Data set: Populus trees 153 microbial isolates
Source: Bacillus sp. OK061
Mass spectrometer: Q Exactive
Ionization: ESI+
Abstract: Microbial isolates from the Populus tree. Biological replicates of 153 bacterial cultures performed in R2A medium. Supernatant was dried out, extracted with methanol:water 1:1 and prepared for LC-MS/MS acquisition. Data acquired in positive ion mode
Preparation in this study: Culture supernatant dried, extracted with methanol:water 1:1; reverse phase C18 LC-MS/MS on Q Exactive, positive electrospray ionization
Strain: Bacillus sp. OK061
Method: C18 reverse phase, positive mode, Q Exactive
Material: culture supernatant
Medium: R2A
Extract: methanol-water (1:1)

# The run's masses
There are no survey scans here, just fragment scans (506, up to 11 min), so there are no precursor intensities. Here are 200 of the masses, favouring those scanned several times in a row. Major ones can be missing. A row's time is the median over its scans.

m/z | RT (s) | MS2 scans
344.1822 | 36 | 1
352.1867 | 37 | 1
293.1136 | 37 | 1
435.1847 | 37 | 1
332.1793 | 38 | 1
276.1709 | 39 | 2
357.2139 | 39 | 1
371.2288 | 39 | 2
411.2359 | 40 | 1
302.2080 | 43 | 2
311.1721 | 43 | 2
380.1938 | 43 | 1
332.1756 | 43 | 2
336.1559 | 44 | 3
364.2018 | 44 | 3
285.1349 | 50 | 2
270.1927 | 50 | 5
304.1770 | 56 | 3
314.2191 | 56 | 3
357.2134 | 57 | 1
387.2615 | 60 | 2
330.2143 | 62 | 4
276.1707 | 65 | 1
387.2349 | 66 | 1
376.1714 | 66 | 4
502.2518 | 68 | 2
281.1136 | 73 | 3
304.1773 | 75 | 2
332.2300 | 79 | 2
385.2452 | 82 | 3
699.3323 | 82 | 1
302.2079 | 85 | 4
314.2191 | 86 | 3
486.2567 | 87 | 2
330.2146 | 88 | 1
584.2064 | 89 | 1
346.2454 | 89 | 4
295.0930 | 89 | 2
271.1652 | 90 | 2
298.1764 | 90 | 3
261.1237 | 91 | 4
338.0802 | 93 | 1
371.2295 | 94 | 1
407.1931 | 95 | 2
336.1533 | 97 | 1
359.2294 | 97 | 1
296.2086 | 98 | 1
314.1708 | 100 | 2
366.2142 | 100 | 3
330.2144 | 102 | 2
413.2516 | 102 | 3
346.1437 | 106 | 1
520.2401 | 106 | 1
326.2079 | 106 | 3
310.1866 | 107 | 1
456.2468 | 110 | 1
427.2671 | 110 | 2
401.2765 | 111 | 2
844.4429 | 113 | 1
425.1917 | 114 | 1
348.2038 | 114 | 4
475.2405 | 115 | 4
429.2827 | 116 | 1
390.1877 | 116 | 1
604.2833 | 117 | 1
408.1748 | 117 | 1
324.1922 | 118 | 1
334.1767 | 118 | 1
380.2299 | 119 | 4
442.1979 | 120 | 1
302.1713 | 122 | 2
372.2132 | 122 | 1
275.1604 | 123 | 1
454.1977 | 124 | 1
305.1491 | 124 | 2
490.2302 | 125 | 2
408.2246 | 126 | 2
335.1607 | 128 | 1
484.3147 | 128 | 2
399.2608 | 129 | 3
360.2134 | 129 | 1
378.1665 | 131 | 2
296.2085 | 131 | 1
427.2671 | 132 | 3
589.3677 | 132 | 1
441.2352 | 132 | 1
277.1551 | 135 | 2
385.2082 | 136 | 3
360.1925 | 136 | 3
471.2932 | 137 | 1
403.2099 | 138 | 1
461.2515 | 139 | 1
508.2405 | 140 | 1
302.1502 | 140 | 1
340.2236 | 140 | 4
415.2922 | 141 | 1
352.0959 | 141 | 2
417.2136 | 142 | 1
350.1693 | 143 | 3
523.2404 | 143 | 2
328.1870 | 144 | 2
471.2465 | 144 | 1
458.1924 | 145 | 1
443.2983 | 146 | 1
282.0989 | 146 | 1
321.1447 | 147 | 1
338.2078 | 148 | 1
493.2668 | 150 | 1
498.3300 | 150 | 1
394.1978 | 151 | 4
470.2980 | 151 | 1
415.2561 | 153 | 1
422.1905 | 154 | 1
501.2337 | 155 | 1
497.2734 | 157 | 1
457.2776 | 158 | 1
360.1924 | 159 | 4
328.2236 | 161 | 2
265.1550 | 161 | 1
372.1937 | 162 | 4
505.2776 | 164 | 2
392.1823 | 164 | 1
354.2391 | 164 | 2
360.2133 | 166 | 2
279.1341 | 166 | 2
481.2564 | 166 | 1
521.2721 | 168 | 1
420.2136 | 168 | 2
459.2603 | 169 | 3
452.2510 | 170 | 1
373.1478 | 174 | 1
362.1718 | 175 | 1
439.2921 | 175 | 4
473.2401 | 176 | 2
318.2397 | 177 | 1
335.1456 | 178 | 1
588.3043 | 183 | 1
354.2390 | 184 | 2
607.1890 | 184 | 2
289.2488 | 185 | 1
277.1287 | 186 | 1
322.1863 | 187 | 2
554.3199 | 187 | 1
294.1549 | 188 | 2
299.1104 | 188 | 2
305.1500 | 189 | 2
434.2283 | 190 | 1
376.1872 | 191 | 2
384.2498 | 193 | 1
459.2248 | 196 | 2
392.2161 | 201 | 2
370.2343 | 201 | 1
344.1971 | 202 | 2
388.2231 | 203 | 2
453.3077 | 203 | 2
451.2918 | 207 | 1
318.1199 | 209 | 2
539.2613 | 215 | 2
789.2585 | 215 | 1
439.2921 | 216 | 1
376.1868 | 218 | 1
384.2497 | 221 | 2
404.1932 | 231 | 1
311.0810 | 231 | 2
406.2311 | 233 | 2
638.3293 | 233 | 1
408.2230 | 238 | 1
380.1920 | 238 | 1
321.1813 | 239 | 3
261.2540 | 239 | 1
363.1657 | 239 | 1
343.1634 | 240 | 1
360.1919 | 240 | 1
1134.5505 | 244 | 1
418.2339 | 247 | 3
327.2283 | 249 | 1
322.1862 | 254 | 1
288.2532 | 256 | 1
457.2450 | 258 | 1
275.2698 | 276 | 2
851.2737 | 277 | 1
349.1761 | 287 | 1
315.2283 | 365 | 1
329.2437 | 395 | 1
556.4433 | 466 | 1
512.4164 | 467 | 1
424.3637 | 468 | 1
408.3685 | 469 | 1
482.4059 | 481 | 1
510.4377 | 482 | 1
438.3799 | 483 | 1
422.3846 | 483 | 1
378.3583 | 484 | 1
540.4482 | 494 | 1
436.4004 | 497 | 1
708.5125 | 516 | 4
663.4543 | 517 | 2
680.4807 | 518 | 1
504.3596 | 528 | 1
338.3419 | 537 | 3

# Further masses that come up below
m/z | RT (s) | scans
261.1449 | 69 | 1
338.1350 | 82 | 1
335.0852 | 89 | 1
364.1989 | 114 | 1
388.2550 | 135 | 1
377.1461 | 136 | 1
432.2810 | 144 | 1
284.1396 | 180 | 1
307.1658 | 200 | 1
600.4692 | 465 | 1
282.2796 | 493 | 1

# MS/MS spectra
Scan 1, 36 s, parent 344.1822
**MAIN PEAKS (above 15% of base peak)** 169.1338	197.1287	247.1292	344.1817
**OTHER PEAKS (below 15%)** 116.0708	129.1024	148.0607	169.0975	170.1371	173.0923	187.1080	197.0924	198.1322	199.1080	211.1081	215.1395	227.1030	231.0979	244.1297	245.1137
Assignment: Losses from the precursor: C5H7NO3 to 215.1395. [M+H]+ of C15H25N3O6; a weak lead is Pro-Val-Glu, CC(C)C(NC(=O)C1CCCN1)C(=O)NC(CCC(=O)O)C(=O)O or something close to it. (p = 0.51)

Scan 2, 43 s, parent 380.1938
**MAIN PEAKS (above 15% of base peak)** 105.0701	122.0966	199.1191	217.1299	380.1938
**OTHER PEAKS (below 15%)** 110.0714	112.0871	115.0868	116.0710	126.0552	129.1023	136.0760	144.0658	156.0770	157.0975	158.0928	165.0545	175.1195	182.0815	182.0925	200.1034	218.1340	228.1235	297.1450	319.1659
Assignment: [M+H]+ of C17H25N5O5; a weak lead is CC(=O)NC(CCCN=C(N)N)C(=O)NC(Cc1ccc(O)cc1)C(=O)O or something close to it. (p = 0.50).
Ranked candidates for C17H25N5O5 [M+H]+: CC(=O)NC(CCCN=C(N)N)C(=O)NC(Cc1ccc(O)cc1)C(=O)O (25%); not listed (75%)

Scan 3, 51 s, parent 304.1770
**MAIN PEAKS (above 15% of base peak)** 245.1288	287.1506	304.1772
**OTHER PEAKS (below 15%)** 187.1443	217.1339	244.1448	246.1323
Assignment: Losses from the precursor: NH3 to 287.1506. [M+H]+ of C15H21N5O2; a weak lead is N=C(N)NCCCC1NC(=O)C(Cc2ccccc2)NC1=O or something close to it. (p = 0.65) Likely class: Carboxylic acids and derivatives.

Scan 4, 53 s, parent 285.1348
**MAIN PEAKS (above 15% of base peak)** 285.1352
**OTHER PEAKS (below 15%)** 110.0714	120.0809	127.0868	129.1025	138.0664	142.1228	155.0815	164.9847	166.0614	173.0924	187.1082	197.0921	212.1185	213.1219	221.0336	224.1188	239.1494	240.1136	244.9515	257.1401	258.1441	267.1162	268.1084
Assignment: Losses from the precursor: NH3 to 268.1084, CO to 257.1401, CH3NO to 240.1136. [M+H]+ of C15H16N4O2; a weak lead is CYCLO(-HIS-PHE), O=C1NC(Cc2cnc[nH]2)C(=O)NC1Cc1ccccc1 or something close to it. (p = 0.65) Likely class: Carboxylic acids and derivatives.

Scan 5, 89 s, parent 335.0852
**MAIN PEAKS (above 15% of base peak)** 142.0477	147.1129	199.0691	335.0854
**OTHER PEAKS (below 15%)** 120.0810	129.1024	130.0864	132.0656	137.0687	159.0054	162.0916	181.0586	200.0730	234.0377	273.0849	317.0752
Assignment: [M+Na]+ of C13H16N2O7; a weak lead is CC(O)C(NC(=O)CNC(=O)c1cccc(O)c1O)C(=O)O or something close to it. (p = 0.52). Likely class: Carboxylic acids and derivatives.
Ranked candidates for C13H16N2O7 [M+Na]+: CC(O)C(NC(=O)CNC(=O)c1cccc(O)c1O)C(=O)O (40%); not listed (60%)

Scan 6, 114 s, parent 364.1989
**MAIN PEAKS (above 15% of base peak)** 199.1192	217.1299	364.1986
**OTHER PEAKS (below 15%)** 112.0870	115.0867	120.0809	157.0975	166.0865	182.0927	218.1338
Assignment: [M+H]+ of C17H25N5O4; a weak lead is CC(=O)NC(CCCN=C(N)N)C(=O)NC(Cc1ccccc1)C(=O)O or something close to it. (p = 0.52). Likely class: Polypeptides.
Ranked candidates for C17H25N5O4 [M+H]+: CC(=O)NC(CCCN=C(N)N)C(=O)NC(Cc1ccccc1)C(=O)O (41%); not listed (59%)

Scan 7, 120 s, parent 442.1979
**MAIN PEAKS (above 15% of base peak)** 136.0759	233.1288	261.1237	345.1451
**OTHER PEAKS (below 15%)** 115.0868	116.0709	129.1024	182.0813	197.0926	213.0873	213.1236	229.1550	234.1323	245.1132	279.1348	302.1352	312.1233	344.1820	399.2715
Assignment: [M+H]+ of C23H27N3O6; a weak lead is Pro-Tyr-Tyr, O=C(O)C(Cc1ccc(O)cc1)NC(=O)C(Cc1ccc(O)cc1)NC(=O)C1CCCN1 or something close to it. (p = 0.52).
Ranked candidates for C23H27N3O6 [M+H]+: Pro-Tyr-Tyr, O=C(O)C(Cc1ccc(O)cc1)NC(=O)C(Cc1ccc(O)cc1)NC(=O)C1CCCN1 (38%); not listed (62%)

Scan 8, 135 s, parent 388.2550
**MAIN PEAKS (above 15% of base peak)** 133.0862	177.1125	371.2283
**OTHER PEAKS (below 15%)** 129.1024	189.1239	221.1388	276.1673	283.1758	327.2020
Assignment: Losses from the precursor: NH3 to 371.2283. [M+NH4]+ of C16H34O9, probably Octaethylene glycol, OCCOCCOCCOCCOCCOCCOCCOCCO. (p = 0.90). Likely class: Organooxygen compounds.
Ranked candidates for C16H34O9 [M+NH4]+: Octaethylene glycol, OCCOCCOCCOCCOCCOCCOCCOCCO (90%); not listed (10%)

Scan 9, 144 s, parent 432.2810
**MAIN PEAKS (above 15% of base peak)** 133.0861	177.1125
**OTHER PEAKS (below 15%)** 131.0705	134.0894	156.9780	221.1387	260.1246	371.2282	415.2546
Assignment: Nonaethylene glycol, OCCOCCOCCOCCOCCOCCOCCOCCOCCO; C18H38O10, [M+NH4]+. No standard was run. (p = 0.91). Likely class: Organooxygen compounds.
Ranked candidates for C18H38O10 [M+NH4]+: Nonaethylene glycol, OCCOCCOCCOCCOCCOCCOCCOCCOCCO (91%); not listed (9%)

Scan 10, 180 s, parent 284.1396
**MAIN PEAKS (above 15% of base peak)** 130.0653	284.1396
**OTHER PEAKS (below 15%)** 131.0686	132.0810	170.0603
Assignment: [M+H]+ of cyclo(L-Trp-L-Pro) (C16H17N3O2); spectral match. O=C1NC(Cc2c[nH]c3ccccc23)C(=O)N2CCCC12. Compound class: Organic acids and derivatives > Carboxylic acids and derivatives.

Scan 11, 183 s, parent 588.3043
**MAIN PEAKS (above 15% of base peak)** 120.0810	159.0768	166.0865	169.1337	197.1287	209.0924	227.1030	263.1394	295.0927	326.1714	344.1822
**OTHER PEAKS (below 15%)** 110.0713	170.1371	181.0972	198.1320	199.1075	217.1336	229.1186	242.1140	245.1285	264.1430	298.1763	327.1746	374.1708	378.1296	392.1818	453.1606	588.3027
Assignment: Likely CC(C)C(NC(=O)C1CCCN1)C(=O)NC(CCC(=O)O)C(=O)N1CCCC1C(=O)NC(Cc1ccccc1)C(=O)O or a close isomer (C29H41N5O8, [M+H]+). (p = 0.78) Likely class: Polypeptides.

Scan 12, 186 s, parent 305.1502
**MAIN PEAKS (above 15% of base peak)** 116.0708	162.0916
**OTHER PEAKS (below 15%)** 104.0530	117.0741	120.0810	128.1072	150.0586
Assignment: Likely CC(=O)NC(Cc1ccccc1)C(=O)N1CCCC1C(=O)O or a close isomer (C16H20N2O4, [M+H]+). (p = 0.73) Likely class: Carboxylic acids and derivatives.

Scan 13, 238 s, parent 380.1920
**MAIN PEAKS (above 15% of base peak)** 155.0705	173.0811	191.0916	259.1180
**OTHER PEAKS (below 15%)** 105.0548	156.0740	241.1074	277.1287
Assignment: Tentatively CC(O)CC(=O)OC(C)CC(=O)OC(C)CC(=O)OC(C)CC(=O)O (C16H26O9, [M+NH4]+). (p = 0.57). Likely class: Carboxylic acids and derivatives.
Ranked candidates for C16H26O9 [M+NH4]+: CC(O)CC(=O)OC(C)CC(=O)OC(C)CC(=O)OC(C)CC(=O)O (57%); not listed (43%)

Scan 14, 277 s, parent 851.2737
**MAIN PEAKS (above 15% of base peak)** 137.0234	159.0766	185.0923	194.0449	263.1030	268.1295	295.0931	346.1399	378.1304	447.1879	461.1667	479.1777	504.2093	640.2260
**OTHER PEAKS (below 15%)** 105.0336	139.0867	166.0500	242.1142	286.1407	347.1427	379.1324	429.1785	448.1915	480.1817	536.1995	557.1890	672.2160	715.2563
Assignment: [M+H]+ of C39H42N6O16; a weak lead is Bacillibactin F, CC1OC(=O)C(NC(=O)CNC(=O)c2cccc(O)c2O)C(C)OC(=O)C(NC(=O)CNC(=O)c2cccc(O)c2O)C(C)OC(=O)C1NC(=O)CNC(=O)c1ccccc1 or something close to it. (p = 0.50). Likely class: Peptidomimetics.
Ranked candidates for C39H42N6O16 [M+H]+: Bacillibactin F, CC1OC(=O)C(NC(=O)CNC(=O)c2cccc(O)c2O)C(C)OC(=O)C(NC(=O)CNC(=O)c2cccc(O)c2O)C(C)OC(=O)C1NC(=O)CNC(=O)c1ccccc1 (11%); not listed (89%)

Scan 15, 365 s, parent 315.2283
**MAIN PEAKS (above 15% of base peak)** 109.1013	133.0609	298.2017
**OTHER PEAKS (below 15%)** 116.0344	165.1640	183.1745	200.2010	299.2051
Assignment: Formula C16H30N2O4, ion [M+H]+. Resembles Asn-C12:0 (C(CCCC)CCCCCCC(=O)NC(CC(N)=O)C(=O)O) but not peak for peak; possibly an isomer. The spectrum does not place double bonds or branches.

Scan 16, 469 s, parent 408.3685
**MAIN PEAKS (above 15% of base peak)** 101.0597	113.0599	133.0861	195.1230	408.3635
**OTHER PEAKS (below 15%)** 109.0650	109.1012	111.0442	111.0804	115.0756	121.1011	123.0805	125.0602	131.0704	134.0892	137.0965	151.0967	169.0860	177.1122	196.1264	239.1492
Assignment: [M+NH4]+ of C22H46O5; a weak lead is 2-[2-[2-(2-tetradecoxyethoxy)ethoxy]ethoxy]ethanol, CCCCCCCCCCCCCCOCCOCCOCCOCCO or something close to it. (p = 0.68)

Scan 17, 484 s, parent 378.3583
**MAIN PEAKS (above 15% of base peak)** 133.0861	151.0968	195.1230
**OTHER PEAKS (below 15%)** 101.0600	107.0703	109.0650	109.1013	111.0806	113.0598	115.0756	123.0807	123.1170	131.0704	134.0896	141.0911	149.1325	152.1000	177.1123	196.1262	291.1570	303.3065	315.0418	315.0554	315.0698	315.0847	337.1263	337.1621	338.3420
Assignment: [M+NH4]+ of C21H44O4; a weak lead is 2-[2-(2-pentadecoxyethoxy)ethoxy]ethanol, CCCCCCCCCCCCCCCOCCOCCOCCO or something close to it. (p = 0.54)

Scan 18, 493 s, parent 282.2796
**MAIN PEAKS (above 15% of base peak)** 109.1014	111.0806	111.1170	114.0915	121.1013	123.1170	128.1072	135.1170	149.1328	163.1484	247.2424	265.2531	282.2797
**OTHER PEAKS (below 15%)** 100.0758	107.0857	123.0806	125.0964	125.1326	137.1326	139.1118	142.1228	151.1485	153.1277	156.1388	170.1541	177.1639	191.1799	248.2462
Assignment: Losses from the precursor: NH3 to 265.2531, H2O + NH3 to 247.2424. A weak lead: FA 18:1 amide, C18H35NO, [M+H]+. (p = 0.52)

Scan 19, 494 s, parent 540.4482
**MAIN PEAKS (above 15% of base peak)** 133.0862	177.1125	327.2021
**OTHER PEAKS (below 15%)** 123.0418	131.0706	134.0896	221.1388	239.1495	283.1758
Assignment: [M+NH4]+ of C28H58O8; a weak lead is CCCCCCCCCCCCCCOCCOCCOCCOCCOCCOCCOCCO or something close to it. (p = 0.51) Likely class: Organooxygen compounds.

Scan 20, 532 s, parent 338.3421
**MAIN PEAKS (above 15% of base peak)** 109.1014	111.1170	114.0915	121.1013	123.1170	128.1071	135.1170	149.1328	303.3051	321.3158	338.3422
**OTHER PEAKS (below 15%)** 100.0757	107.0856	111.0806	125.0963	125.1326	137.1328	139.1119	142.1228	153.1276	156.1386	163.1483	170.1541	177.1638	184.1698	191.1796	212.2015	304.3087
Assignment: Lipid FA 22:1 amide (C22H43NO, [M+H]+), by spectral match. (fatty acid amide)

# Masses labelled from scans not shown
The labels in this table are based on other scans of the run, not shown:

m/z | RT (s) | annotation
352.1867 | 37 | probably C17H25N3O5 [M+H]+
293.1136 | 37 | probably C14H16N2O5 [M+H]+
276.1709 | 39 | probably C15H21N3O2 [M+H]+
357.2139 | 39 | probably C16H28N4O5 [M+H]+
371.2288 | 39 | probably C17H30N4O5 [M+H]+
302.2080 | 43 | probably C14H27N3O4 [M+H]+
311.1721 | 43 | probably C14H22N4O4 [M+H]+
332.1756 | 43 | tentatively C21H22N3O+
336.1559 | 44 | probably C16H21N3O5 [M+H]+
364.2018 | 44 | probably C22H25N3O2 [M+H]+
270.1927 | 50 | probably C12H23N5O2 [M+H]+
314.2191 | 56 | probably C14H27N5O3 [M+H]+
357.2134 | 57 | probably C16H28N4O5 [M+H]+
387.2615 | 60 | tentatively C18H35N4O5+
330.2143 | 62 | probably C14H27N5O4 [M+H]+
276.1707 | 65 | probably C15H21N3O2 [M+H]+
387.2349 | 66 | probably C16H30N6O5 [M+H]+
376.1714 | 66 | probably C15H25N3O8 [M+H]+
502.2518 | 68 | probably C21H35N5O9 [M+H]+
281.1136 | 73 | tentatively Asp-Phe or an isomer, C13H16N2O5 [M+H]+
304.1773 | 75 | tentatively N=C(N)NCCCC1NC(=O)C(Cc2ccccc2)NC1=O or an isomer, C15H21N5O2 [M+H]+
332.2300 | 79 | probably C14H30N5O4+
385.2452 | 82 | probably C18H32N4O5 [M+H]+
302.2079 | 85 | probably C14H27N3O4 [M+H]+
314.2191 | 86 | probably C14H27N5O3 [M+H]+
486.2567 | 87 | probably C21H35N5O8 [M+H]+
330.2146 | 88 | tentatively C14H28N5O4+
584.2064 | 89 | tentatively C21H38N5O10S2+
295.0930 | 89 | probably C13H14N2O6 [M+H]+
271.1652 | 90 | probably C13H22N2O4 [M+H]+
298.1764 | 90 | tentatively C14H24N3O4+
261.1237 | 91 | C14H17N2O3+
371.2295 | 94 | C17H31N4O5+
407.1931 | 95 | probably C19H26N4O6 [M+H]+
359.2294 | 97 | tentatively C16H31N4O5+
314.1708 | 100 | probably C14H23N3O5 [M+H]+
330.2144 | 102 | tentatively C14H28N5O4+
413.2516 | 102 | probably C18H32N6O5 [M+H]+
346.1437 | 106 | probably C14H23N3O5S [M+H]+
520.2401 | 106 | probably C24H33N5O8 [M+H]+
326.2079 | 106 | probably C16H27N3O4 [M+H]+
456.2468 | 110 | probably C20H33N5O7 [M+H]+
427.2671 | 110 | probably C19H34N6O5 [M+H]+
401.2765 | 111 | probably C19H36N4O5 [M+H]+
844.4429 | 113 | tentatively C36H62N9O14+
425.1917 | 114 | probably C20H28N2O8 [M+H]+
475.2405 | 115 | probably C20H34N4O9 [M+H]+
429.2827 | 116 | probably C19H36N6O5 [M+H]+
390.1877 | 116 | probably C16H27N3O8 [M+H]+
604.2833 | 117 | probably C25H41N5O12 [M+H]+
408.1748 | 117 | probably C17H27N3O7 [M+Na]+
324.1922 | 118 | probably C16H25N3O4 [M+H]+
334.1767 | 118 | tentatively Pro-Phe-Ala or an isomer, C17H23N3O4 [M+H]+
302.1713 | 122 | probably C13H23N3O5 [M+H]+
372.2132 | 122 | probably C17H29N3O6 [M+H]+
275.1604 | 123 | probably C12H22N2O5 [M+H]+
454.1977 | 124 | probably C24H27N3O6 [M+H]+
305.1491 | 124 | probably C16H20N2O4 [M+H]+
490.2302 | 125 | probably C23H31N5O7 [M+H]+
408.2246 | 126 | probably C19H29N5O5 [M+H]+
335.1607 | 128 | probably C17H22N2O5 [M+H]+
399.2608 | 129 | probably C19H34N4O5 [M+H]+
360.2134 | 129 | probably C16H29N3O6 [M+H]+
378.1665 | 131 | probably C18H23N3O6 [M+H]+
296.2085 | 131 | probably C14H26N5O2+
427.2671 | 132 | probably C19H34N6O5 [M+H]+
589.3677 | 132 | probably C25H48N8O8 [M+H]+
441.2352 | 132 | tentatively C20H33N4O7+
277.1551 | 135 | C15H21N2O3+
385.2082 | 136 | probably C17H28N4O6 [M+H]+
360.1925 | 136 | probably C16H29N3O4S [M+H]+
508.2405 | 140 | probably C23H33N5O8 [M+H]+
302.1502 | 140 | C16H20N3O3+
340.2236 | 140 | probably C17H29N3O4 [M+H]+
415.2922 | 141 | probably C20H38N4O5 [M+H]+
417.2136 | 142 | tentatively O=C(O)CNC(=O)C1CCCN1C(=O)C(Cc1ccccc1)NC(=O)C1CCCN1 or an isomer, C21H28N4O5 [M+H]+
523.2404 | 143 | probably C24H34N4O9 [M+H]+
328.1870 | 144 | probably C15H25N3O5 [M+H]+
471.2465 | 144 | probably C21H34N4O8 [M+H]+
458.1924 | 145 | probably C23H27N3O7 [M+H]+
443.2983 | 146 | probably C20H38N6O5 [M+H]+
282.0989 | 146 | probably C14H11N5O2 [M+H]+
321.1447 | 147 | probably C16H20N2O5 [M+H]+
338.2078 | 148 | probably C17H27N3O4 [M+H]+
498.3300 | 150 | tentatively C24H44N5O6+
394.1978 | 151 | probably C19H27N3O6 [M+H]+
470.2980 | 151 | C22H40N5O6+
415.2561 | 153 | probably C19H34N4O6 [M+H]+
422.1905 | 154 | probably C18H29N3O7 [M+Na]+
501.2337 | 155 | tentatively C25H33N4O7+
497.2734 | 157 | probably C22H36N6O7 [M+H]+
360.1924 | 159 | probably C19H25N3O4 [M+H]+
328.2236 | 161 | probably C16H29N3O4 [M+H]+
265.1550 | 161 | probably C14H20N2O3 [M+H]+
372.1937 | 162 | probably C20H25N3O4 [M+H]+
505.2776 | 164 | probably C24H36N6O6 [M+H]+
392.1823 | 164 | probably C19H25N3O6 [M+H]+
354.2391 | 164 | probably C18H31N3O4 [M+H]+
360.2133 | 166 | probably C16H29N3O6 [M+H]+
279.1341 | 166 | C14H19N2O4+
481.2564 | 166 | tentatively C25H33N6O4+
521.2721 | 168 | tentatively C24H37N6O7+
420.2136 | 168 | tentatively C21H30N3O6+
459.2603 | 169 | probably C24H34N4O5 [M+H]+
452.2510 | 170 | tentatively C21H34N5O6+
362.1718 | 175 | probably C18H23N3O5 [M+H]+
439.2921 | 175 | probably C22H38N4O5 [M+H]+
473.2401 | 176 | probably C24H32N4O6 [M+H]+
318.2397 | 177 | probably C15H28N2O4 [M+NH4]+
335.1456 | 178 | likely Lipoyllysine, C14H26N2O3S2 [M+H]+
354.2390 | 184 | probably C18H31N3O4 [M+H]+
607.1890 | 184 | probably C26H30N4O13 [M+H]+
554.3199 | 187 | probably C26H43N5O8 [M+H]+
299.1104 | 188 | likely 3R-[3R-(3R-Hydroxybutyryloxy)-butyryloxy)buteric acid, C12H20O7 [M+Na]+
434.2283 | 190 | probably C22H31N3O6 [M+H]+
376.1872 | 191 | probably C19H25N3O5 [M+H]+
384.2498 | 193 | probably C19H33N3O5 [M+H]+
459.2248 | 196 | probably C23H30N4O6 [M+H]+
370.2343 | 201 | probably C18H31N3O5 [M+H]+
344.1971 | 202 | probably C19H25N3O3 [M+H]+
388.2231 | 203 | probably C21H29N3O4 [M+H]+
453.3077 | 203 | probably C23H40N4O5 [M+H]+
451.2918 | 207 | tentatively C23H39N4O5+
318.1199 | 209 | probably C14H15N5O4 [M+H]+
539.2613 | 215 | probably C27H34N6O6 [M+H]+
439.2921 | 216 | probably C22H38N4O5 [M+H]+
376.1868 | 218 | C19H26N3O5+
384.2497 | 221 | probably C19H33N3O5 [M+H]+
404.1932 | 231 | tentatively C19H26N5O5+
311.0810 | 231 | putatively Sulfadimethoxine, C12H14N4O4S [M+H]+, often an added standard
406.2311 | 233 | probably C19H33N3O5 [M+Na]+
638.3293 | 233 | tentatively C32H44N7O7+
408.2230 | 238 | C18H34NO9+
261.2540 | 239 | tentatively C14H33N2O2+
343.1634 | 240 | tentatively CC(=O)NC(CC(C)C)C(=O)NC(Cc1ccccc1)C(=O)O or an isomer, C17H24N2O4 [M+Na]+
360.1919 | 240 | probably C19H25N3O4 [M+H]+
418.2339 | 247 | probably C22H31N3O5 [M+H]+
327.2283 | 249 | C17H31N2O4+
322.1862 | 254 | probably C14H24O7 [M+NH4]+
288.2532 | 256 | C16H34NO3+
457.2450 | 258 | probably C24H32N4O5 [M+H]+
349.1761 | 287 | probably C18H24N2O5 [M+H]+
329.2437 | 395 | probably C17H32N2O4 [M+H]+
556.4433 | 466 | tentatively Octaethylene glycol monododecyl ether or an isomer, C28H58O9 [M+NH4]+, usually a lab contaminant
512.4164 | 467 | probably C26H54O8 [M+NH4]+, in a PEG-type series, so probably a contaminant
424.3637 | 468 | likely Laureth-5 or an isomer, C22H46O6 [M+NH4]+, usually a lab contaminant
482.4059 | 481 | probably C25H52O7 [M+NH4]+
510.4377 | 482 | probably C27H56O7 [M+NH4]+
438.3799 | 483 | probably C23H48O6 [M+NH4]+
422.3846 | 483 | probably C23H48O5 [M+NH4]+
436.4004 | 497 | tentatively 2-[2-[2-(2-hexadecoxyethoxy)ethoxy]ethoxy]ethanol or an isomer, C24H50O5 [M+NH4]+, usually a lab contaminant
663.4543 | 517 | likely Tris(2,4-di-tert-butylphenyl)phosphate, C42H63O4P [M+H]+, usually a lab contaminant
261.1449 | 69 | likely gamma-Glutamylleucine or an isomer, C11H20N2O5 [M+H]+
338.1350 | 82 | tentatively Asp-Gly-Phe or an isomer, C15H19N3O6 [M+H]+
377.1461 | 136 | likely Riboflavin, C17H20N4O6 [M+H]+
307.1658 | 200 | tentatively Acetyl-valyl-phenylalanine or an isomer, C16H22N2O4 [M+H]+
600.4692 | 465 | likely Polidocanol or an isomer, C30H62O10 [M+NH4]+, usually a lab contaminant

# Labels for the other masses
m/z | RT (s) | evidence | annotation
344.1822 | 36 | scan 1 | tentatively Pro-Val-Glu or an isomer, C15H25N3O6 [M+H]+
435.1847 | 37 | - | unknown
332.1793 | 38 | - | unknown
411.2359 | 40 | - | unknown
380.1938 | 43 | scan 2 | tentatively CC(=O)NC(CCCN=C(N)N)C(=O)NC(Cc1ccc(O)cc1)C(=O)O or an isomer, C17H25N5O5 [M+H]+
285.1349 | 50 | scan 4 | tentatively CYCLO(-HIS-PHE) or an isomer, C15H16N4O2 [M+H]+
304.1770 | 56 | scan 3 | tentatively N=C(N)NCCCC1NC(=O)C(Cc2ccccc2)NC1=O or an isomer, C15H21N5O2 [M+H]+
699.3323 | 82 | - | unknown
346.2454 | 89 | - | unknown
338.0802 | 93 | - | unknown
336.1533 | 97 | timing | probably [M+Na]+ of the molecule that gives 314.1708 (C14H23N3O5)
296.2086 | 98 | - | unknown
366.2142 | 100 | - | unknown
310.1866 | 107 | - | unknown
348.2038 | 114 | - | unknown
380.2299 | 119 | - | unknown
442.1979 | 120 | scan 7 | tentatively Pro-Tyr-Tyr or an isomer, C23H27N3O6 [M+H]+
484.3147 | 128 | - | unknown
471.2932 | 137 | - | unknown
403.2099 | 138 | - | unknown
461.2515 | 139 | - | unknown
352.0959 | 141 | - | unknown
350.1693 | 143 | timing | probably [M+Na]+ of the molecule that gives 328.1870 (C15H25N3O5)
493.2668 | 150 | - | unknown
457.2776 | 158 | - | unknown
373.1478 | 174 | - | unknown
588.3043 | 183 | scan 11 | likely CC(C)C(NC(=O)C1CCCN1)C(=O)NC(CCC(=O)O)C(=O)N1CCCC1C(=O)NC(Cc1ccccc1)C(=O)O or an isomer, C29H41N5O8 [M+H]+
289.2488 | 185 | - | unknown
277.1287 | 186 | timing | probably [M+H]+ of the molecule that gives 299.1104 (C12H20O7)
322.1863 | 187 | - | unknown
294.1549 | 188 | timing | probably [M+NH4]+ of the molecule that gives 299.1104 (C12H20O7)
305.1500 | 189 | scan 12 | likely CC(=O)NC(Cc1ccccc1)C(=O)N1CCCC1C(=O)O or an isomer, C16H20N2O4 [M+H]+
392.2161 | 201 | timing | probably [M+Na]+ of the molecule that gives 370.2343 (C18H31N3O5)
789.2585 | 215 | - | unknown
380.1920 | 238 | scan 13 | tentatively CC(O)CC(=O)OC(C)CC(=O)OC(C)CC(=O)OC(C)CC(=O)O, C16H26O9 [M+NH4]+
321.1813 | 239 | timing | probably [M+H]+ of the molecule that gives 343.1634 (tentatively CC(=O)NC(CC(C)C)C(=O)NC(Cc1ccccc1)C(=O)O or an isomer)
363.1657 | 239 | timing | probably [M+H]+ of the molecule that gives 380.1920 (C16H26O9)
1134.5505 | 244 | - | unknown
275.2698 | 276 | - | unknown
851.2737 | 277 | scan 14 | tentatively Bacillibactin F or an isomer, C39H42N6O16 [M+H]+
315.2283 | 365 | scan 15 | tentatively Asn-C12:0 or an isomer, C16H30N2O4 [M+H]+
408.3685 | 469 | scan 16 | tentatively 2-[2-[2-(2-tetradecoxyethoxy)ethoxy]ethoxy]ethanol or an isomer, C22H46O5 [M+NH4]+, usually a lab contaminant
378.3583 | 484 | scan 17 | tentatively 2-[2-(2-pentadecoxyethoxy)ethoxy]ethanol or an isomer, C21H44O4 [M+NH4]+, usually a lab contaminant
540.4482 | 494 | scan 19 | tentatively CCCCCCCCCCCCCCOCCOCCOCCOCCOCCOCCOCCO or an isomer, C28H58O8 [M+NH4]+, usually a lab contaminant
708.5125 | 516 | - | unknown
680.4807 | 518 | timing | probably [M+NH4]+ of the molecule that gives 663.4543 (likely Tris(2,4-di-tert-butylphenyl)phosphate), usually a lab contaminant
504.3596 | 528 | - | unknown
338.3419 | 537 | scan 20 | putatively FA 22:1 amide, C22H43NO [M+H]+, usually a lab contaminant
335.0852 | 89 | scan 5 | tentatively CC(O)C(NC(=O)CNC(=O)c1cccc(O)c1O)C(=O)O or an isomer, C13H16N2O7 [M+Na]+
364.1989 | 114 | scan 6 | tentatively CC(=O)NC(CCCN=C(N)N)C(=O)NC(Cc1ccccc1)C(=O)O or an isomer, C17H25N5O4 [M+H]+
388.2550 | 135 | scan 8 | likely Octaethylene glycol, C16H34O9 [M+NH4]+, usually a lab contaminant
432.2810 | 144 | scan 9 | Nonaethylene glycol, C18H38O10 [M+NH4]+, usually a lab contaminant
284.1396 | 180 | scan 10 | putatively cyclo(L-Trp-L-Pro), C16H17N3O2 [M+H]+
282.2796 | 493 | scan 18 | tentatively FA 18:1 amide, C18H35NO [M+H]+, usually a lab contaminant

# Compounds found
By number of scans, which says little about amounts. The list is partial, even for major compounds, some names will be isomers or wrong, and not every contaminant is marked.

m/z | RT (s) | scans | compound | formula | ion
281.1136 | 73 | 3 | tentatively Asp-Phe or an isomer | C13H16N2O5 | [M+H]+
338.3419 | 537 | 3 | putatively FA 22:1 amide, usually a lab contaminant | C22H43NO | [M+H]+
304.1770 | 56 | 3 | tentatively N=C(N)NCCCC1NC(=O)C(Cc2ccccc2)NC1=O or an isomer | C15H21N5O2 | [M+H]+
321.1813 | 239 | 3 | tentatively CC(=O)NC(CC(C)C)C(=O)NC(Cc1ccccc1)C(=O)O or an isomer | C17H24N2O4 | probably [M+H]+
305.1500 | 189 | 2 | likely CC(=O)NC(Cc1ccccc1)C(=O)N1CCCC1C(=O)O or an isomer | C16H20N2O4 | [M+H]+
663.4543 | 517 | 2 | likely Tris(2,4-di-tert-butylphenyl)phosphate, usually a lab contaminant | C42H63O4P | [M+H]+
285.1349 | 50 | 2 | tentatively CYCLO(-HIS-PHE) or an isomer | C15H16N4O2 | [M+H]+
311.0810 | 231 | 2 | putatively Sulfadimethoxine, often an added standard | C12H14N4O4S | [M+H]+
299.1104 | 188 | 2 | likely 3R-[3R-(3R-Hydroxybutyryloxy)-butyryloxy)buteric acid | C12H20O7 | [M+Na]+
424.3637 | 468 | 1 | likely Laureth-5 or an isomer, usually a lab contaminant | C22H46O6 | [M+NH4]+
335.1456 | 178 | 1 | likely Lipoyllysine | C14H26N2O3S2 | [M+H]+
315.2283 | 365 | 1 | tentatively Asn-C12:0 or an isomer | C16H30N2O4 | [M+H]+
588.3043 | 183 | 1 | likely CC(C)C(NC(=O)C1CCCN1)C(=O)NC(CCC(=O)O)C(=O)N1CCCC1C(=O)NC(Cc1ccccc1)C(=O)O or an isomer | C29H41N5O8 | [M+H]+
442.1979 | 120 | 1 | tentatively Pro-Tyr-Tyr or an isomer | C23H27N3O6 | [M+H]+
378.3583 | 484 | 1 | tentatively 2-[2-(2-pentadecoxyethoxy)ethoxy]ethanol or an isomer, usually a lab contaminant | C21H44O4 | [M+NH4]+
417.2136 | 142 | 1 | tentatively O=C(O)CNC(=O)C1CCCN1C(=O)C(Cc1ccccc1)NC(=O)C1CCCN1 or an isomer | C21H28N4O5 | [M+H]+
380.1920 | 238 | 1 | tentatively CC(O)CC(=O)OC(C)CC(=O)OC(C)CC(=O)OC(C)CC(=O)O | C16H26O9 | [M+NH4]+
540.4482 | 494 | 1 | tentatively CCCCCCCCCCCCCCOCCOCCOCCOCCOCCOCCOCCO or an isomer, usually a lab contaminant | C28H58O8 | [M+NH4]+
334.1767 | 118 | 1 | tentatively Pro-Phe-Ala or an isomer | C17H23N3O4 | [M+H]+
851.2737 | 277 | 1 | tentatively Bacillibactin F or an isomer | C39H42N6O16 | [M+H]+
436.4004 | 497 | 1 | tentatively 2-[2-[2-(2-hexadecoxyethoxy)ethoxy]ethoxy]ethanol or an isomer, usually a lab contaminant | C24H50O5 | [M+NH4]+
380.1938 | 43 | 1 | tentatively CC(=O)NC(CCCN=C(N)N)C(=O)NC(Cc1ccc(O)cc1)C(=O)O or an isomer | C17H25N5O5 | [M+H]+
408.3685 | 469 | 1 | tentatively 2-[2-[2-(2-tetradecoxyethoxy)ethoxy]ethoxy]ethanol or an isomer, usually a lab contaminant | C22H46O5 | [M+NH4]+
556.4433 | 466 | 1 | tentatively Octaethylene glycol monododecyl ether or an isomer, usually a lab contaminant | C28H58O9 | [M+NH4]+
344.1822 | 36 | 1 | tentatively Pro-Val-Glu or an isomer | C15H25N3O6 | [M+H]+
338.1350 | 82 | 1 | tentatively Asp-Gly-Phe or an isomer | C15H19N3O6 | [M+H]+
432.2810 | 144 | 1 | Nonaethylene glycol, usually a lab contaminant | C18H38O10 | [M+NH4]+
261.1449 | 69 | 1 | likely gamma-Glutamylleucine or an isomer | C11H20N2O5 | [M+H]+
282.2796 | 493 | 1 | tentatively FA 18:1 amide, usually a lab contaminant | C18H35NO | [M+H]+
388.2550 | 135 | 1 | likely Octaethylene glycol, usually a lab contaminant | C16H34O9 | [M+NH4]+
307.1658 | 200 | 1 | tentatively Acetyl-valyl-phenylalanine or an isomer | C16H22N2O4 | [M+H]+
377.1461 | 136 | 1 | likely Riboflavin | C17H20N4O6 | [M+H]+
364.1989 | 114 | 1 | tentatively CC(=O)NC(CCCN=C(N)N)C(=O)NC(Cc1ccccc1)C(=O)O or an isomer | C17H25N5O4 | [M+H]+
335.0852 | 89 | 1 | tentatively CC(O)C(NC(=O)CNC(=O)c1cccc(O)c1O)C(=O)O or an isomer | C13H16N2O7 | [M+Na]+
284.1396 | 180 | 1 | putatively cyclo(L-Trp-L-Pro) | C16H17N3O2 | [M+H]+
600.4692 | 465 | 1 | likely Polidocanol or an isomer, usually a lab contaminant | C30H62O10 | [M+NH4]+